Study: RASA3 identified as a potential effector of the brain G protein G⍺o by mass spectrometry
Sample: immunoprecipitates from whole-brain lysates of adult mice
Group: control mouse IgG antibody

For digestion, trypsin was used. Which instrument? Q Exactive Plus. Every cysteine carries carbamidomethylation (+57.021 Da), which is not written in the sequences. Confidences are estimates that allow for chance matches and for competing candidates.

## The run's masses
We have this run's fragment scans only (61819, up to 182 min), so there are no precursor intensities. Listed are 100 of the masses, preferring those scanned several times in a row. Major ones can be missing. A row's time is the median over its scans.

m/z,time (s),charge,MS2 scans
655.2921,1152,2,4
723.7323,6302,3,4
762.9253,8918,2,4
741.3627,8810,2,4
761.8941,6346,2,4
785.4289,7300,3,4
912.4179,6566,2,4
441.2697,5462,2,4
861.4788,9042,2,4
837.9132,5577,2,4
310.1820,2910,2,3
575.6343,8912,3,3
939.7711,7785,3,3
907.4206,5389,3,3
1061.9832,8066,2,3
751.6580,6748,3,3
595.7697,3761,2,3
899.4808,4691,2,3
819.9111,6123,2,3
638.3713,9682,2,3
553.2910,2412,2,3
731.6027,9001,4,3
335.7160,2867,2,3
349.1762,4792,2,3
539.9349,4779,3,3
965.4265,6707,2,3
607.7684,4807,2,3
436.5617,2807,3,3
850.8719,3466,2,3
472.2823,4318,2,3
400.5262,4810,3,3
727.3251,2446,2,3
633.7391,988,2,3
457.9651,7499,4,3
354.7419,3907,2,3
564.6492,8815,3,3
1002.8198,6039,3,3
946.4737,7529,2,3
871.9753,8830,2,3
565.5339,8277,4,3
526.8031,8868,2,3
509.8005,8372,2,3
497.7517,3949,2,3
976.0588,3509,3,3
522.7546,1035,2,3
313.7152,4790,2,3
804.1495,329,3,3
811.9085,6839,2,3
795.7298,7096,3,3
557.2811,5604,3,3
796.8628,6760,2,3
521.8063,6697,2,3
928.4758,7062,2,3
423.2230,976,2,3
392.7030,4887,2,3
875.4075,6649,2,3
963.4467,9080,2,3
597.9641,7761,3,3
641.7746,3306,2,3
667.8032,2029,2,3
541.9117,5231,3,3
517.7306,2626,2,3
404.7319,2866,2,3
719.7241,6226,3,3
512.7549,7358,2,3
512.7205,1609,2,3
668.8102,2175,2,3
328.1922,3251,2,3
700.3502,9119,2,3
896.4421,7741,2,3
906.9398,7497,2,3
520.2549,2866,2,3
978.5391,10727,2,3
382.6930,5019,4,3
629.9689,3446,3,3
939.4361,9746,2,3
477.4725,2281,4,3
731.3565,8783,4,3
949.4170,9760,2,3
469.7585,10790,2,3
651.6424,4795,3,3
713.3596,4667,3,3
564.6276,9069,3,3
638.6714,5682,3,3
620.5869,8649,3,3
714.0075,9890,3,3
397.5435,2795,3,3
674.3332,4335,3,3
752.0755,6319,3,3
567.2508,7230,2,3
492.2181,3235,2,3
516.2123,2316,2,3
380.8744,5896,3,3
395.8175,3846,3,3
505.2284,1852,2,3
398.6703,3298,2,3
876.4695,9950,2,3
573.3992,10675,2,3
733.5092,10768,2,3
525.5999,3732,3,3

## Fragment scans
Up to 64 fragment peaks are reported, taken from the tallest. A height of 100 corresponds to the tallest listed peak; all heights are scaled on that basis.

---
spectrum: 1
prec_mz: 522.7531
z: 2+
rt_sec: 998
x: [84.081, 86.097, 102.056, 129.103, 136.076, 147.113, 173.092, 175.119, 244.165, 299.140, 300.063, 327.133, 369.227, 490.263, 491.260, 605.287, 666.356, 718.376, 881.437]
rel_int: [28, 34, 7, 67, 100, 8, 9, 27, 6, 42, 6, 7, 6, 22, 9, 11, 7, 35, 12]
Peptide call: YYLDSLDR
Estimated confidence: near certain, 98%
Ions assigned:
86.097: Imm-L/I
136.076: Imm-Y
175.119: y1
299.140: a2
327.133: b2
490.263: y4
605.287: y5
718.376: y6
881.437: y7

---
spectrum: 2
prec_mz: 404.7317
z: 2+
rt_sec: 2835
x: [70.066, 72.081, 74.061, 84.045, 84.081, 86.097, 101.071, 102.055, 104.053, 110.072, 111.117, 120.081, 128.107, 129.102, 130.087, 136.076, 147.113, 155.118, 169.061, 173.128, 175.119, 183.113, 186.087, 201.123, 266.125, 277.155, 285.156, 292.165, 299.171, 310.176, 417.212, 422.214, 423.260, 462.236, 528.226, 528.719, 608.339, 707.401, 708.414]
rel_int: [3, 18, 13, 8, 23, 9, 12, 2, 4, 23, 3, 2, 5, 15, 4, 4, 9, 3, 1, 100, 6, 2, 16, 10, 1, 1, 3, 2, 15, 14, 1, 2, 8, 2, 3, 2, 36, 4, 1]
Peptide call: TVGQLYK
Estimated confidence: near certain, 99%
Ions assigned:
72.081: Imm-V
74.061: a1
84.045: Imm-Q-NH3
84.081: Imm-K-NH3
86.097: Imm-L/I
101.071: Imm-Q
129.102: y1-H2O
130.087: y1-NH3
136.076: Imm-Y
147.113: y1
173.128: a2
183.113: b2-H2O
186.087: int(GQ)
201.123: b2
277.155: int(LY)
285.156: int(VGQ)
292.165: y2-H2O
299.171: int(GQL)
310.176: y2
423.260: y3
462.236: int(GQLY)
608.339: y5
707.401: y6

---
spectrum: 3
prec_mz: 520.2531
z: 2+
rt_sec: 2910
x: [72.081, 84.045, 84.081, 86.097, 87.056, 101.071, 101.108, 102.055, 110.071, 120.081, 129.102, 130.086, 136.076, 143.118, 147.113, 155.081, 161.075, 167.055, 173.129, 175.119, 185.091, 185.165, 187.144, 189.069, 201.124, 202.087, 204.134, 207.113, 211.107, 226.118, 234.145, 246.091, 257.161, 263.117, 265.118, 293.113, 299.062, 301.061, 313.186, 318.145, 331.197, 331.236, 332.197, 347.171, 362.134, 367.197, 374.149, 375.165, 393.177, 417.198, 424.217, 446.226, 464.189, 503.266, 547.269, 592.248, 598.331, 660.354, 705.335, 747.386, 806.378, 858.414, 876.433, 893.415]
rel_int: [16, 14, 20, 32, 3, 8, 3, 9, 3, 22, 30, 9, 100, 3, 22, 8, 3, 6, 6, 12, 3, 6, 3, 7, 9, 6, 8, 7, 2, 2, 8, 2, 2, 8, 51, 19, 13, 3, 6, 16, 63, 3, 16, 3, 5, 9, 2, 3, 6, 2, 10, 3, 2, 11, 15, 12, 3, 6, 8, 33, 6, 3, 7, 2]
Peptide call: YESLTDPSK
Estimated confidence: near certain, 99%
Ions assigned:
84.045: Imm-E-H2O
84.081: Imm-K-NH3
86.097: Imm-L/I
101.108: Imm-K
102.055: Imm-E
129.102: y1-H2O
130.086: y1-NH3
136.076: Imm-Y
147.113: y1
173.129: int(SL-CO)
185.091: int(PS)
201.124: int(SL)
234.145: y2
265.118: a2
293.113: b2
313.186: y3-H2O
331.197: y3
362.134: b3-H2O
417.198: int(SLTD)
446.226: y4
547.269: y5
660.354: y6
747.386: y7
858.414: y8-H2O
876.433: y8

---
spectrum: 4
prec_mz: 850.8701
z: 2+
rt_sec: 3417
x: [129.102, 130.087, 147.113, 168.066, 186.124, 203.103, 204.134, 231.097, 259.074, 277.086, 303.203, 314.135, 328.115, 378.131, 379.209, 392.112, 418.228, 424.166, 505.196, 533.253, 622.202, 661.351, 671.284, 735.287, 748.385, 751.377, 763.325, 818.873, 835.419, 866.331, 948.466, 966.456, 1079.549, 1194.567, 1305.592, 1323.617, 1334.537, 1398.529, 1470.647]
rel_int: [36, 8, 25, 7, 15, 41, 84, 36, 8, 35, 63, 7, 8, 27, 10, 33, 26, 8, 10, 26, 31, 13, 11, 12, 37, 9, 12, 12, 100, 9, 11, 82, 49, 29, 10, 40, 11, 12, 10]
Peptide call: TEM[Oxidation]EDLMSSKDDVGK
Estimated confidence: near certain, 99%
Ions assigned:
129.102: y1-H2O
130.087: y1-NH3
147.113: y1
186.124: y2-H2O
203.103: a2
204.134: y2
231.097: b2
259.074: int(EM[Oxidation]-H2O)
277.086: int(EM[Oxidation])
303.203: y3
314.135: b3-CH4SO
378.131: b3
392.112: int(M[Oxidation]ED)
418.228: y4
505.196: int(M[Oxidation]EDL)
533.253: y5
622.202: b5
661.351: y6
671.284: b6-CH4SO
735.287: b6
748.385: y7
818.873: precursor-CH4SO^2+
835.419: y8
866.331: b7
966.456: y9
1079.549: y10
1194.567: y11
1305.592: y12-H2O
1323.617: y12
1334.537: b12-CH4SO
1398.529: b12
1470.647: y13

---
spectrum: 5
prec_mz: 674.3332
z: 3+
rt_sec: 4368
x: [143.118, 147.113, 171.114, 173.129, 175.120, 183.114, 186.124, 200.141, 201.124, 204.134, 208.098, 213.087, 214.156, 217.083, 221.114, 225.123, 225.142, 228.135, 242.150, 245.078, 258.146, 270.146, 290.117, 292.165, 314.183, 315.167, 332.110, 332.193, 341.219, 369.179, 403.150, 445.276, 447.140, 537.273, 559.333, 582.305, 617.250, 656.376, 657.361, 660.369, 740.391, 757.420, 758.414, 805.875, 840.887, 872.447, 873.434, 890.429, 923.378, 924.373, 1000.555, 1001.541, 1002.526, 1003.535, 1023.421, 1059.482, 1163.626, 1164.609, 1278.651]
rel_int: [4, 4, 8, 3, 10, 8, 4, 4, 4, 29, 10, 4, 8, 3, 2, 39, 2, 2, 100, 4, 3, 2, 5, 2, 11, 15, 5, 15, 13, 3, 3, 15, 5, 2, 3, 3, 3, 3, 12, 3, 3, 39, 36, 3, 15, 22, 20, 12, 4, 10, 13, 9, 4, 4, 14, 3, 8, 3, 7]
Peptide call: LQVASDEN[Deamidated]YKDPTNLQGK
Estimated confidence: very likely, 95%
Ions assigned:
143.118: int(VA-CO)
147.113: y1
171.114: int(VA)
186.124: y2-H2O
200.141: int(QV-CO)
204.134: y2
213.087: int(DP)
214.156: a2
217.083: int(DE-CO)
225.123: b2-NH3
228.135: int(QV)
242.150: b2
245.078: int(DE)
258.146: int(VAS)
292.165: int(YK)
314.183: y3-H2O
315.167: y3-NH3
332.110: int(SDE)
332.193: y3
341.219: b3
445.276: y4
582.305: y10^2+
660.369: y6
740.391: y7-NH3
757.420: y7
840.887: y15^2+
872.447: y8
890.429: y16^2+
1000.555: y9
1278.651: y11

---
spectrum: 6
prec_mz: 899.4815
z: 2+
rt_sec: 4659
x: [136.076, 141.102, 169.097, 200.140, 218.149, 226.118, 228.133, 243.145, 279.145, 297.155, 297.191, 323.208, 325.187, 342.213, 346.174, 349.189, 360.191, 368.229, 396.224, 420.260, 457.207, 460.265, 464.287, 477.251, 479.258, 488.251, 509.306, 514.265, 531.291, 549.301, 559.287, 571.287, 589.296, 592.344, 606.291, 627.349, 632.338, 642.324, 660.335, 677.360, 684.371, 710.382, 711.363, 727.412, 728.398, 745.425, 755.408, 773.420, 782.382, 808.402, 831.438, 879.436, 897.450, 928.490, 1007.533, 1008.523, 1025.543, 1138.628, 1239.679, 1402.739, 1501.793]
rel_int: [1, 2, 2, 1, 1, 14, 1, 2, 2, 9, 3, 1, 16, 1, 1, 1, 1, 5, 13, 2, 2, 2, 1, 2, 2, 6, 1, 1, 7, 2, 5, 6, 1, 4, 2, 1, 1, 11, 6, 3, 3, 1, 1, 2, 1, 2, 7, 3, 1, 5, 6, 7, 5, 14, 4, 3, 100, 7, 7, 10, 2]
Peptide call: APQVYTIPPPKEQMAK
Estimated confidence: near certain, 99%
Ions assigned:
136.076: Imm-Y
141.102: a2
169.097: b2
200.140: y2-H2O
218.149: y2
226.118: int(PQ)
228.133: int(QV)
279.145: b3-H2O
297.155: b3
323.208: int(PPK)
325.187: int(PQV)
349.189: y3
368.229: a4
396.224: b4
420.260: int(PPPK)
477.251: y4
488.251: int(PQVY)
531.291: a5
549.301: int(PPPKE)
559.287: b5
589.296: int(PQVYT)
606.291: y5
632.338: a6
642.324: b6-H2O
660.335: b6
677.360: int(PPPKEQ)
745.425: a7
755.408: b7-H2O
773.420: b7
831.438: y7
928.490: y8
1007.533: y9-H2O
1008.523: y9-NH3
1025.543: y9
1138.628: y10
1239.679: y11
1402.739: y12
1501.793: y13

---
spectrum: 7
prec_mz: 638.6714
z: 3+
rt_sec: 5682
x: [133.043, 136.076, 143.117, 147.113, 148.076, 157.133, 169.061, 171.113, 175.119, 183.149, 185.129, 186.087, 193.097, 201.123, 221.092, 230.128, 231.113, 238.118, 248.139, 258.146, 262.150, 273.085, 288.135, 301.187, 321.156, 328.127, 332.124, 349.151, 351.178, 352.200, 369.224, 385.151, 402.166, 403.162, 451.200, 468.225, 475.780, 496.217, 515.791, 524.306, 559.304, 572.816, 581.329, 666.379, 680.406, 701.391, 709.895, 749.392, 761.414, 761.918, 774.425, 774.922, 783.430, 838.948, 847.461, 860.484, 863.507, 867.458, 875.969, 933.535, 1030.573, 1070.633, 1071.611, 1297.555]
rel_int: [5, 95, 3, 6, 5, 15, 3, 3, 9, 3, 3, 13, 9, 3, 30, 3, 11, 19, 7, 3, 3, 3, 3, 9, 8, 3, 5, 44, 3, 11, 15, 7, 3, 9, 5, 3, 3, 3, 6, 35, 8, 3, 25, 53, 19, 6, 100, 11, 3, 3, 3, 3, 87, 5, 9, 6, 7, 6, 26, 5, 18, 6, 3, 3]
Peptide call: YGQFSGLNPGGRPITPPR
Estimated confidence: near certain, 99%
Ions assigned:
136.076: Imm-Y
143.117: int(GL-CO)
171.113: int(GL)
175.119: y1
186.087: int(GQ)
193.097: a2
221.092: b2
258.146: int(SGL)
321.156: a3
332.124: b3-NH3
349.151: b3
352.200: y3-NH3
369.224: y3
468.225: a4
475.780: y9^2+
496.217: b4
515.791: y10-NH3^2+
524.306: y10^2+
572.816: y11-NH3^2+
581.329: y11^2+
666.379: y13^2+
680.406: y6
709.895: y14^2+
774.425: y15-H2O^2+
774.922: y15-NH3^2+
783.430: y15^2+
838.948: y16-NH3^2+
847.461: y16^2+
867.458: y17-NH3^2+
875.969: y17^2+
1030.573: y10-NH3

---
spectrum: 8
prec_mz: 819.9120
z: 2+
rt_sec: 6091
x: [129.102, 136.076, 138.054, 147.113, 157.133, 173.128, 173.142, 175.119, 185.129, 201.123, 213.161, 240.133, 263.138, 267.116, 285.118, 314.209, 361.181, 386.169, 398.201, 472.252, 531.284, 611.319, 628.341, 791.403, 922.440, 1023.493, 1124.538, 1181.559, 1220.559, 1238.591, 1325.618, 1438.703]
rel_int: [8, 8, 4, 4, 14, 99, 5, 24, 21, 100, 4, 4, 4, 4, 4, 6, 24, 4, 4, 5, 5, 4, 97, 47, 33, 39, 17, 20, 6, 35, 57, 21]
Peptide call: TVLSGGTTMYPGIADR
Estimated confidence: toss-up, 50%
Not ruled out: TVLSGGTTMYPGLADR (toss-up, 50%)
The I/L forms fit the peaks equally well.
Ions assigned, assuming the first:
136.076: Imm-Y
157.133: int(IA-CO)
173.128: a2
175.119: y1
185.129: int(IA)
201.123: b2
213.161: int(VL)
314.209: b3
361.181: y3
531.284: y5
611.319: y6-NH3
628.341: y6
791.403: y7
922.440: y8
1023.493: y9
1124.538: y10
1181.559: y11
1220.559: y12-H2O
1238.591: y12
1325.618: y13
1438.703: y14

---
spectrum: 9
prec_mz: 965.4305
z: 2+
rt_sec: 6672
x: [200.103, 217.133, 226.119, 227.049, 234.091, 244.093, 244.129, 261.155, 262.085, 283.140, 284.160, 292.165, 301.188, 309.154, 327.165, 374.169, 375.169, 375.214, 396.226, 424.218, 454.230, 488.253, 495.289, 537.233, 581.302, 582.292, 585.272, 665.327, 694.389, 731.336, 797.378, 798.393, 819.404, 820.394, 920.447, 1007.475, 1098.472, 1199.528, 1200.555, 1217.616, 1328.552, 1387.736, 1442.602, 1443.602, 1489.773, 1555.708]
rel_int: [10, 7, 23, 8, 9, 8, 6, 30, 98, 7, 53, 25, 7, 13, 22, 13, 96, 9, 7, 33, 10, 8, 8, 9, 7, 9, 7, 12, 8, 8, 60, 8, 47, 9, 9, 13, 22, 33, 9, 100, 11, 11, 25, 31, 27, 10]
Peptide call: TCLLNETGDEPFQ[Deamidated]YKN
Estimated confidence: very likely, 95%
Ions assigned:
234.091: a2
244.093: int(NE)
244.129: y2-NH3
261.155: y2
262.085: b2
292.165: int(YK)
374.169: int(EPF)
375.169: b3
424.218: y3
488.253: b4
537.233: int(PFQ[Deamidated]Y)
585.272: b5-NH3
665.327: int(PFQ[Deamidated]YK)
731.336: b6
797.378: y6
1098.472: y9
1199.528: y10
1328.552: y11
1442.602: y12
1443.602: y12 isotope

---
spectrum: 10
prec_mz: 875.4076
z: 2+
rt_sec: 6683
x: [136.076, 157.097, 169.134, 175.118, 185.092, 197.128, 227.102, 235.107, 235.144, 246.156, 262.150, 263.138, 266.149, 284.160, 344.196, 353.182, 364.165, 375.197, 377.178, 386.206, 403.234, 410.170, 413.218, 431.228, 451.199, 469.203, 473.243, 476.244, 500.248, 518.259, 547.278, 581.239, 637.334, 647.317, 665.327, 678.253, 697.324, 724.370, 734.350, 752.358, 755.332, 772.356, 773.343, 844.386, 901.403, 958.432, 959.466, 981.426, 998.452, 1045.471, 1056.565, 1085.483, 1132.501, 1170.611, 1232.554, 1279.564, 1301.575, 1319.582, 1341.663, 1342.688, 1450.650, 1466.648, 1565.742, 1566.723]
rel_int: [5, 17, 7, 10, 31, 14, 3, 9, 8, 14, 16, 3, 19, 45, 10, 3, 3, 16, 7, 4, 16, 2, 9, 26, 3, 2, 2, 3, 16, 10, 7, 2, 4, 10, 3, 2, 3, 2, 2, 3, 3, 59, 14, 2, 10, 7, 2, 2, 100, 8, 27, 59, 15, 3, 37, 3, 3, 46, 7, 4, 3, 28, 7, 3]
Peptide call: SPVFSFSPEPGAGDEAR
Estimated confidence: near certain, 99%
Ions assigned:
157.097: a2
169.134: int(PV-CO)
175.118: y1
185.092: b2
197.128: int(PV)
227.102: int(PE)
235.107: int(FS)
246.156: y2
266.149: b3-H2O
284.160: b3
344.196: int(PVF)
375.197: y3
403.234: a4
413.218: b4-H2O
431.228: b4
451.199: y9^2+
500.248: b5-H2O
518.259: b5
637.334: a6
647.317: b6-H2O
665.327: b6
724.370: a7
734.350: b7-H2O
752.358: b7
755.332: y8-NH3
772.356: y8
901.403: y9
981.426: y10-NH3
998.452: y10
1085.483: y11
1232.554: y12
1301.575: y13-H2O
1319.582: y13
1466.648: y14

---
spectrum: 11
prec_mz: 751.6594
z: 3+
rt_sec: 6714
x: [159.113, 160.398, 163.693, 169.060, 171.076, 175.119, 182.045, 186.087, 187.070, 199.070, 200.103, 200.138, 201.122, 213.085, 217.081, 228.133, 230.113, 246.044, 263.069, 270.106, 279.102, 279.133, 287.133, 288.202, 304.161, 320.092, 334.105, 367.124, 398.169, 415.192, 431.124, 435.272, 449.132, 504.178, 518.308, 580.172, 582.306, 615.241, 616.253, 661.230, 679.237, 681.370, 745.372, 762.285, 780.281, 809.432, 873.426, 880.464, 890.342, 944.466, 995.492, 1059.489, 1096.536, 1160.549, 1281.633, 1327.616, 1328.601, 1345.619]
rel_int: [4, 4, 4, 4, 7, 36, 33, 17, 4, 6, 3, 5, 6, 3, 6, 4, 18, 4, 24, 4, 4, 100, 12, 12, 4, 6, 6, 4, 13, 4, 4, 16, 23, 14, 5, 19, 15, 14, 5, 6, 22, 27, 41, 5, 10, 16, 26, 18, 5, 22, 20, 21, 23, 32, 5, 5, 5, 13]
Peptide call: DM[Oxidation]GEMVTQGQTDAQYM[Oxidation]FLR
Estimated confidence: near certain, 99%
Ions assigned:
169.060: int(GE-H2O)
175.119: y1
186.087: int(QG)
187.070: int(GE)
199.070: b2-CH4SO
200.103: int(AQ)
201.122: int(VT)
217.081: int(TD)
230.113: int(TQ)
263.069: b2
287.133: int(TQG)
288.202: y2
320.092: b3
334.105: int(M[Oxidation]GE)
415.192: int(TQGQ)
431.124: b4-H2O
435.272: y3
449.132: b4
518.308: y4-CH4SO
580.172: b5
582.306: y4
615.241: b6-CH4SO
661.230: b6-H2O
679.237: b6
681.370: y5-CH4SO
745.372: y5
762.285: b7-H2O
780.281: b7
809.432: y6-CH4SO
873.426: y6
880.464: y7-CH4SO
890.342: b8-H2O
944.466: y7
995.492: y8-CH4SO
1059.489: y8
1096.536: y9-CH4SO
1160.549: y9
1327.616: y11-H2O
1328.601: y11-NH3
1345.619: y11

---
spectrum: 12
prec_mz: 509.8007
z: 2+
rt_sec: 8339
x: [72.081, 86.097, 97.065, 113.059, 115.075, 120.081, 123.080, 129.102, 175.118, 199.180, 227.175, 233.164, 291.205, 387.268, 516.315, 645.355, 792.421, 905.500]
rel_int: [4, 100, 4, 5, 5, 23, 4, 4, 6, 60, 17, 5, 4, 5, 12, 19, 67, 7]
Peptide call: LLFEELVR
Estimated confidence: near certain, 99%
Ions assigned:
72.081: Imm-V
86.097: Imm-L/I
120.081: Imm-F
175.118: y1
199.180: a2
227.175: b2
387.268: y3
516.315: y4
645.355: y5
792.421: y6
905.500: y7

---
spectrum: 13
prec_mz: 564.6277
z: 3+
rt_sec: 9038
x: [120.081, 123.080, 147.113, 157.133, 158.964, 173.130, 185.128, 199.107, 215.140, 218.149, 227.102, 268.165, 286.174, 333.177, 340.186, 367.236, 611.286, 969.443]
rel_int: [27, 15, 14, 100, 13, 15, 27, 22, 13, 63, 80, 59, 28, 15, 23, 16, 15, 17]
Peptide call: ALTVPELTQQMFDAK
Estimated confidence: very likely, 90%
Ions assigned:
120.081: Imm-F
147.113: y1
157.133: a2
185.128: b2
199.107: int(PE-CO)
215.140: int(LT)
218.149: y2
227.102: int(PE)
268.165: b3-H2O
286.174: b3
333.177: y3
340.186: int(PEL)
367.236: b4-H2O
611.286: y5

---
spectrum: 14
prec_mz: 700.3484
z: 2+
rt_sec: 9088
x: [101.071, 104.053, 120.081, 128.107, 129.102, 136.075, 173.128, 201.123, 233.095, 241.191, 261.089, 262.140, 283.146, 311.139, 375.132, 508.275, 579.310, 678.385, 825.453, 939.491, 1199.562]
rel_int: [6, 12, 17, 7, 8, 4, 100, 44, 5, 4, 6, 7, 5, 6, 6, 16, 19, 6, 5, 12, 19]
Peptide call: TVMENFVAFVDK
Estimated confidence: near certain, 99%
Ions assigned:
104.053: Imm-M
120.081: Imm-F
129.102: y1-H2O
173.128: a2
201.123: b2
233.095: int(ME-CO)
261.089: int(ME)
262.140: y2
375.132: int(MEN)
508.275: y4
579.310: y5
678.385: y6
825.453: y7
939.491: y8
1199.562: y10

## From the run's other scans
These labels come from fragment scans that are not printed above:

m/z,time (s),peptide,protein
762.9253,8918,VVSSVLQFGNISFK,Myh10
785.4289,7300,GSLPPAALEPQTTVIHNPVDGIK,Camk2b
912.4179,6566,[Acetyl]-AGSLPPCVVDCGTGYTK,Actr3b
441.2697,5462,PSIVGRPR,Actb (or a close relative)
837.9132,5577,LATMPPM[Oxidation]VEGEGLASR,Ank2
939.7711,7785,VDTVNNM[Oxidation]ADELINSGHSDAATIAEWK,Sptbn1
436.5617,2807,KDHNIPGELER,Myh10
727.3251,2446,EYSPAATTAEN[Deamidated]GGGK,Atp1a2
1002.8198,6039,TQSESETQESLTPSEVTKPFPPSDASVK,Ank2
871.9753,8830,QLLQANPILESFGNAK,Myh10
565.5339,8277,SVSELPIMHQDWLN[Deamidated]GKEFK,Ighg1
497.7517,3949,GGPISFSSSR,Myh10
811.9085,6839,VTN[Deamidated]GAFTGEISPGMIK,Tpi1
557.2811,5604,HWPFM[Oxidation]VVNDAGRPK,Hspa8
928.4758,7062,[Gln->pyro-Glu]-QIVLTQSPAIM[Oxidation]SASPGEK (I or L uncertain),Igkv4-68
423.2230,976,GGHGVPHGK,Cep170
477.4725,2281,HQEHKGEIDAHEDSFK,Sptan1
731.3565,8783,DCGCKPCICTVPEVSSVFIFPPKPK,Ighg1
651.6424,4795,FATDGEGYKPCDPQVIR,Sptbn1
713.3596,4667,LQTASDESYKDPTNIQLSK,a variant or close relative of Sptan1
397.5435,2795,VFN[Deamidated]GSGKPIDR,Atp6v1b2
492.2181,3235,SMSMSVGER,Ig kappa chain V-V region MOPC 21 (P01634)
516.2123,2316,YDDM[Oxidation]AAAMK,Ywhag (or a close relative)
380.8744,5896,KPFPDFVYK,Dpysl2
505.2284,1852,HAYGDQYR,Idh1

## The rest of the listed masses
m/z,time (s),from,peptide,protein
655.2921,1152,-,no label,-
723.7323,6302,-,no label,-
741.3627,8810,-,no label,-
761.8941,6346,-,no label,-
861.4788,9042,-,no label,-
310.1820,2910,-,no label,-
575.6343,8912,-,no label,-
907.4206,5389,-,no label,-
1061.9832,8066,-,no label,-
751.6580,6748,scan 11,DM[Oxidation]GEMVTQGQTDAQYM[Oxidation]FLR,Sptbn1
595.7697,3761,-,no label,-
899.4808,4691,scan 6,APQVYTIPPPKEQMAK,Ighg1
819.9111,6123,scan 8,TVLSGGTTMYPGIADR (I or L uncertain),Actb (or a close relative)
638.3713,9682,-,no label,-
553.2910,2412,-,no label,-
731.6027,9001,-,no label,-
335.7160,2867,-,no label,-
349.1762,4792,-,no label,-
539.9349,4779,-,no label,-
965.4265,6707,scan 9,TCLLNETGDEPFQ[Deamidated]YKN,Glul
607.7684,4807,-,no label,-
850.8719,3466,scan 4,TEM[Oxidation]EDLMSSKDDVGK,Myh9
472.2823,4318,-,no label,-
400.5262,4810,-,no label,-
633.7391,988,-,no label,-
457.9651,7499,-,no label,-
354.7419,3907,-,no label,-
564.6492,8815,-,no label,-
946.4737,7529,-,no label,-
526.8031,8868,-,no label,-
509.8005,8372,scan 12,LLFEELVR,a variant or close relative of Pkm
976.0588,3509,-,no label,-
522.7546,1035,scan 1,YYLDSLDR,Gnao1
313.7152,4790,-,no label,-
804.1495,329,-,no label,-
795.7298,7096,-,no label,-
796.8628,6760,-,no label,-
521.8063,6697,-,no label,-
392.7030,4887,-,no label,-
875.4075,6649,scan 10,SPVFSFSPEPGAGDEAR,Brsk1
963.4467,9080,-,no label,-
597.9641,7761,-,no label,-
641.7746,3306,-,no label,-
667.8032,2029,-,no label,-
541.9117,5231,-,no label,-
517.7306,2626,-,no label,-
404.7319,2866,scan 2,TVGQLYK,Myh10 (or a close relative)
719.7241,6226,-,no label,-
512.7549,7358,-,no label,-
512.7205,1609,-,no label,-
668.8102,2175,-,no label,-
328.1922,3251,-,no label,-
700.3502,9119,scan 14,TVMENFVAFVDK,"ALB of Bos taurus, a contaminant"
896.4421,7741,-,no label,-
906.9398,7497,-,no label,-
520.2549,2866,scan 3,YESLTDPSK,Hsp90ab1 (or a close relative)
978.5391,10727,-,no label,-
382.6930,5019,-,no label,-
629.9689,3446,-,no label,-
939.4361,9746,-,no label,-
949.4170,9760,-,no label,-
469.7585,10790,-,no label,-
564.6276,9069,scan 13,ALTVPELTQQMFDAK,Tubb4b (or a close relative)
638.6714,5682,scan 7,YGQFSGLNPGGRPITPPR,Ppp1ca
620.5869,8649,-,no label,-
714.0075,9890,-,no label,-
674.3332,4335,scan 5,LQVASDEN[Deamidated]YKDPTNLQGK,Sptan1
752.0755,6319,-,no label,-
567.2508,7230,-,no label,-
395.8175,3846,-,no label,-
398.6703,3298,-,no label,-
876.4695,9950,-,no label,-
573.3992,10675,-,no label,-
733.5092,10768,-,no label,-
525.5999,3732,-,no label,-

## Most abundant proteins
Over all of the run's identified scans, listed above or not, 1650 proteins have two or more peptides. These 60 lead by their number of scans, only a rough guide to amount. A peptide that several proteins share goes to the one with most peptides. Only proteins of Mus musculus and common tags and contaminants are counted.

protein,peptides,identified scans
"Actin, cytoplasmic 1 (Actb, P60710)",79,783
"Myosin-10 (Myh10, Q61879)",201,691
"Spectrin alpha chain, non-erythrocytic 1 (Sptan1, P16546)",229,627
"Spectrin beta chain, non-erythrocytic 1 (Sptbn1, Q62261)",186,582
"Ankyrin-2 (Ank2, Q8C8R3)",207,475
"Myosin-9 (Myh9, Q8VDD5)",135,331
"Unconventional myosin-Va (Myo5a, Q99104)",121,282
"Drebrin (Dbn1, Q9QXS6)",58,217
"Myosin phosphatase Rho-interacting protein (Mprip, Q5SWZ5)",129,211
"Tubulin beta-2A chain (Tubb2a, Q7TMM9)",32,194
"Spectrin beta chain (Sptbn2, Q68FG2)",99,168
"Albumin (ALB, P02769, Bos taurus), a common contaminant",54,163
"Tubulin alpha-1A chain (Tuba1a, P68369) (or a close relative)",31,158
"Calcium/calmodulin-dependent protein kinase type II subunit beta (Camk2b, P28652)",37,156
"Unconventional myosin-XVIIIa (Myo18a, Q9JMH9)",84,132
"Myosin-14 (Myh14, Q6URW6)",87,128
"Ig gamma-1 chain C region, membrane-bound form (Ighg1, P01869)",19,125
"Heat shock cognate 71 kDa protein (Hspa8, P63017)",42,105
"Keratin, type II cytoskeletal 1 (KRT1, P04264, Homo sapiens), a common contaminant",34,102
"Plectin (Plec, Q9QXS1)",94,99
"Signal-induced proliferation-associated 1-like protein 1 (Sipa1l1, Q8C0T5)",71,98
"Dihydropyrimidinase-related protein 2 (Dpysl2, O08553)",29,95
"Alpha-actinin-1 (Actn1, Q7TPR4)",49,94
"Protein phosphatase 1 regulatory subunit 12A (Ppp1r12a, Q9DBR7)",56,90
"Keratin, type I cytoskeletal 10 (KRT10, P13645, Homo sapiens), a common contaminant",35,84
"Clathrin heavy chain 1 (Cltc, Q68FD5)",58,82
"Actin-binding LIM protein 1 (Ablim1, Q8K4G5)",46,82
"Unconventional myosin-VI (Myo6, Q64331)",54,81
"Cytoplasmic dynein 1 heavy chain 1 (Dync1h1, Q9JHU4)",76,80
"Glutamine synthetase (Glul, P15105)",23,80
"Sodium/potassium-transporting ATPase subunit alpha-2 (Atp1a2, Q6PIE5)",45,79
"Neurabin-1 (Ppp1r9a, H3BJD6)",44,78
"Neurabin-2 (Ppp1r9b, Q6R891)",42,78
"SRC kinase signaling inhibitor 1 (Srcin1, Q9QWI6)",58,77
"Glyceraldehyde-3-phosphate dehydrogenase (Gapdh, P16858)",20,73
"Dynamin-1 (Dnm1, P39053)",47,70
"Acetyl-CoA acetyltransferase, mitochondrial (Acat1, Q8QZT1)",25,70
"Keratin, type II cytoskeletal 2 epidermal (KRT2, P35908, Homo sapiens), a common contaminant",41,67
"Band 4.1-like protein 3 (Epb41l3, Q9WV92)",44,66
"DmX-like protein 2 (Dmxl2, Q8BPN8)",56,64
"Glutamate dehydrogenase 1, mitochondrial (Glud1, P26443)",29,64
"Alpha-adducin (Add1, Q9QYC0)",28,63
"Calcium/calmodulin-dependent protein kinase type II subunit alpha (Camk2a, P11798)",22,63
"[F-actin]-monooxygenase MICAL3 (Mical3, Q8CJ19)",51,62
"Isoform 2 of Leucine-rich repeat flightless-interacting protein 1 (Lrrfip1, Q3UZ39-2) (or a close relative)",36,62
"Microtubule-associated protein 2 (Map2, P20357)",51,59
"LIM and calponin homology domains-containing protein 1 (Limch1, Q3UH68)",45,59
"Microtubule-actin cross-linking factor 1, isoforms 1/2/3/4 (Macf1, Q9QXZ0)",58,58
"V-type proton ATPase catalytic subunit A (Atp6v1a, P50516)",32,58
"Beta-adducin (Add2, Q9QYB8)",32,57
"Coronin-1C (Coro1c, Q9WUM4)",28,57
"Tropomyosin alpha-1 chain (Tpm1, P58771)",39,56
"AP-2 complex subunit beta (Ap2b1, Q9DBG3)",35,56
"Gelsolin (Gsn, P13020)",30,56
"Guanine nucleotide-binding protein G(o) subunit alpha (Gnao1, P18872)",19,56
"Rho GTPase-activating protein 21 (Arhgap21, Q6DFV3)",43,55
"Hemoglobin subunit beta-1 (Hbb-b1, P02088)",19,55
"Protein phosphatase 1 regulatory subunit 12B (Ppp1r12b, Q8BG95)",38,54
"Keratin, type I cytoskeletal 9 (KRT9, P35527, Homo sapiens), a common contaminant",29,54
"Fructose-bisphosphate aldolase A (Aldoa, P05064)",28,54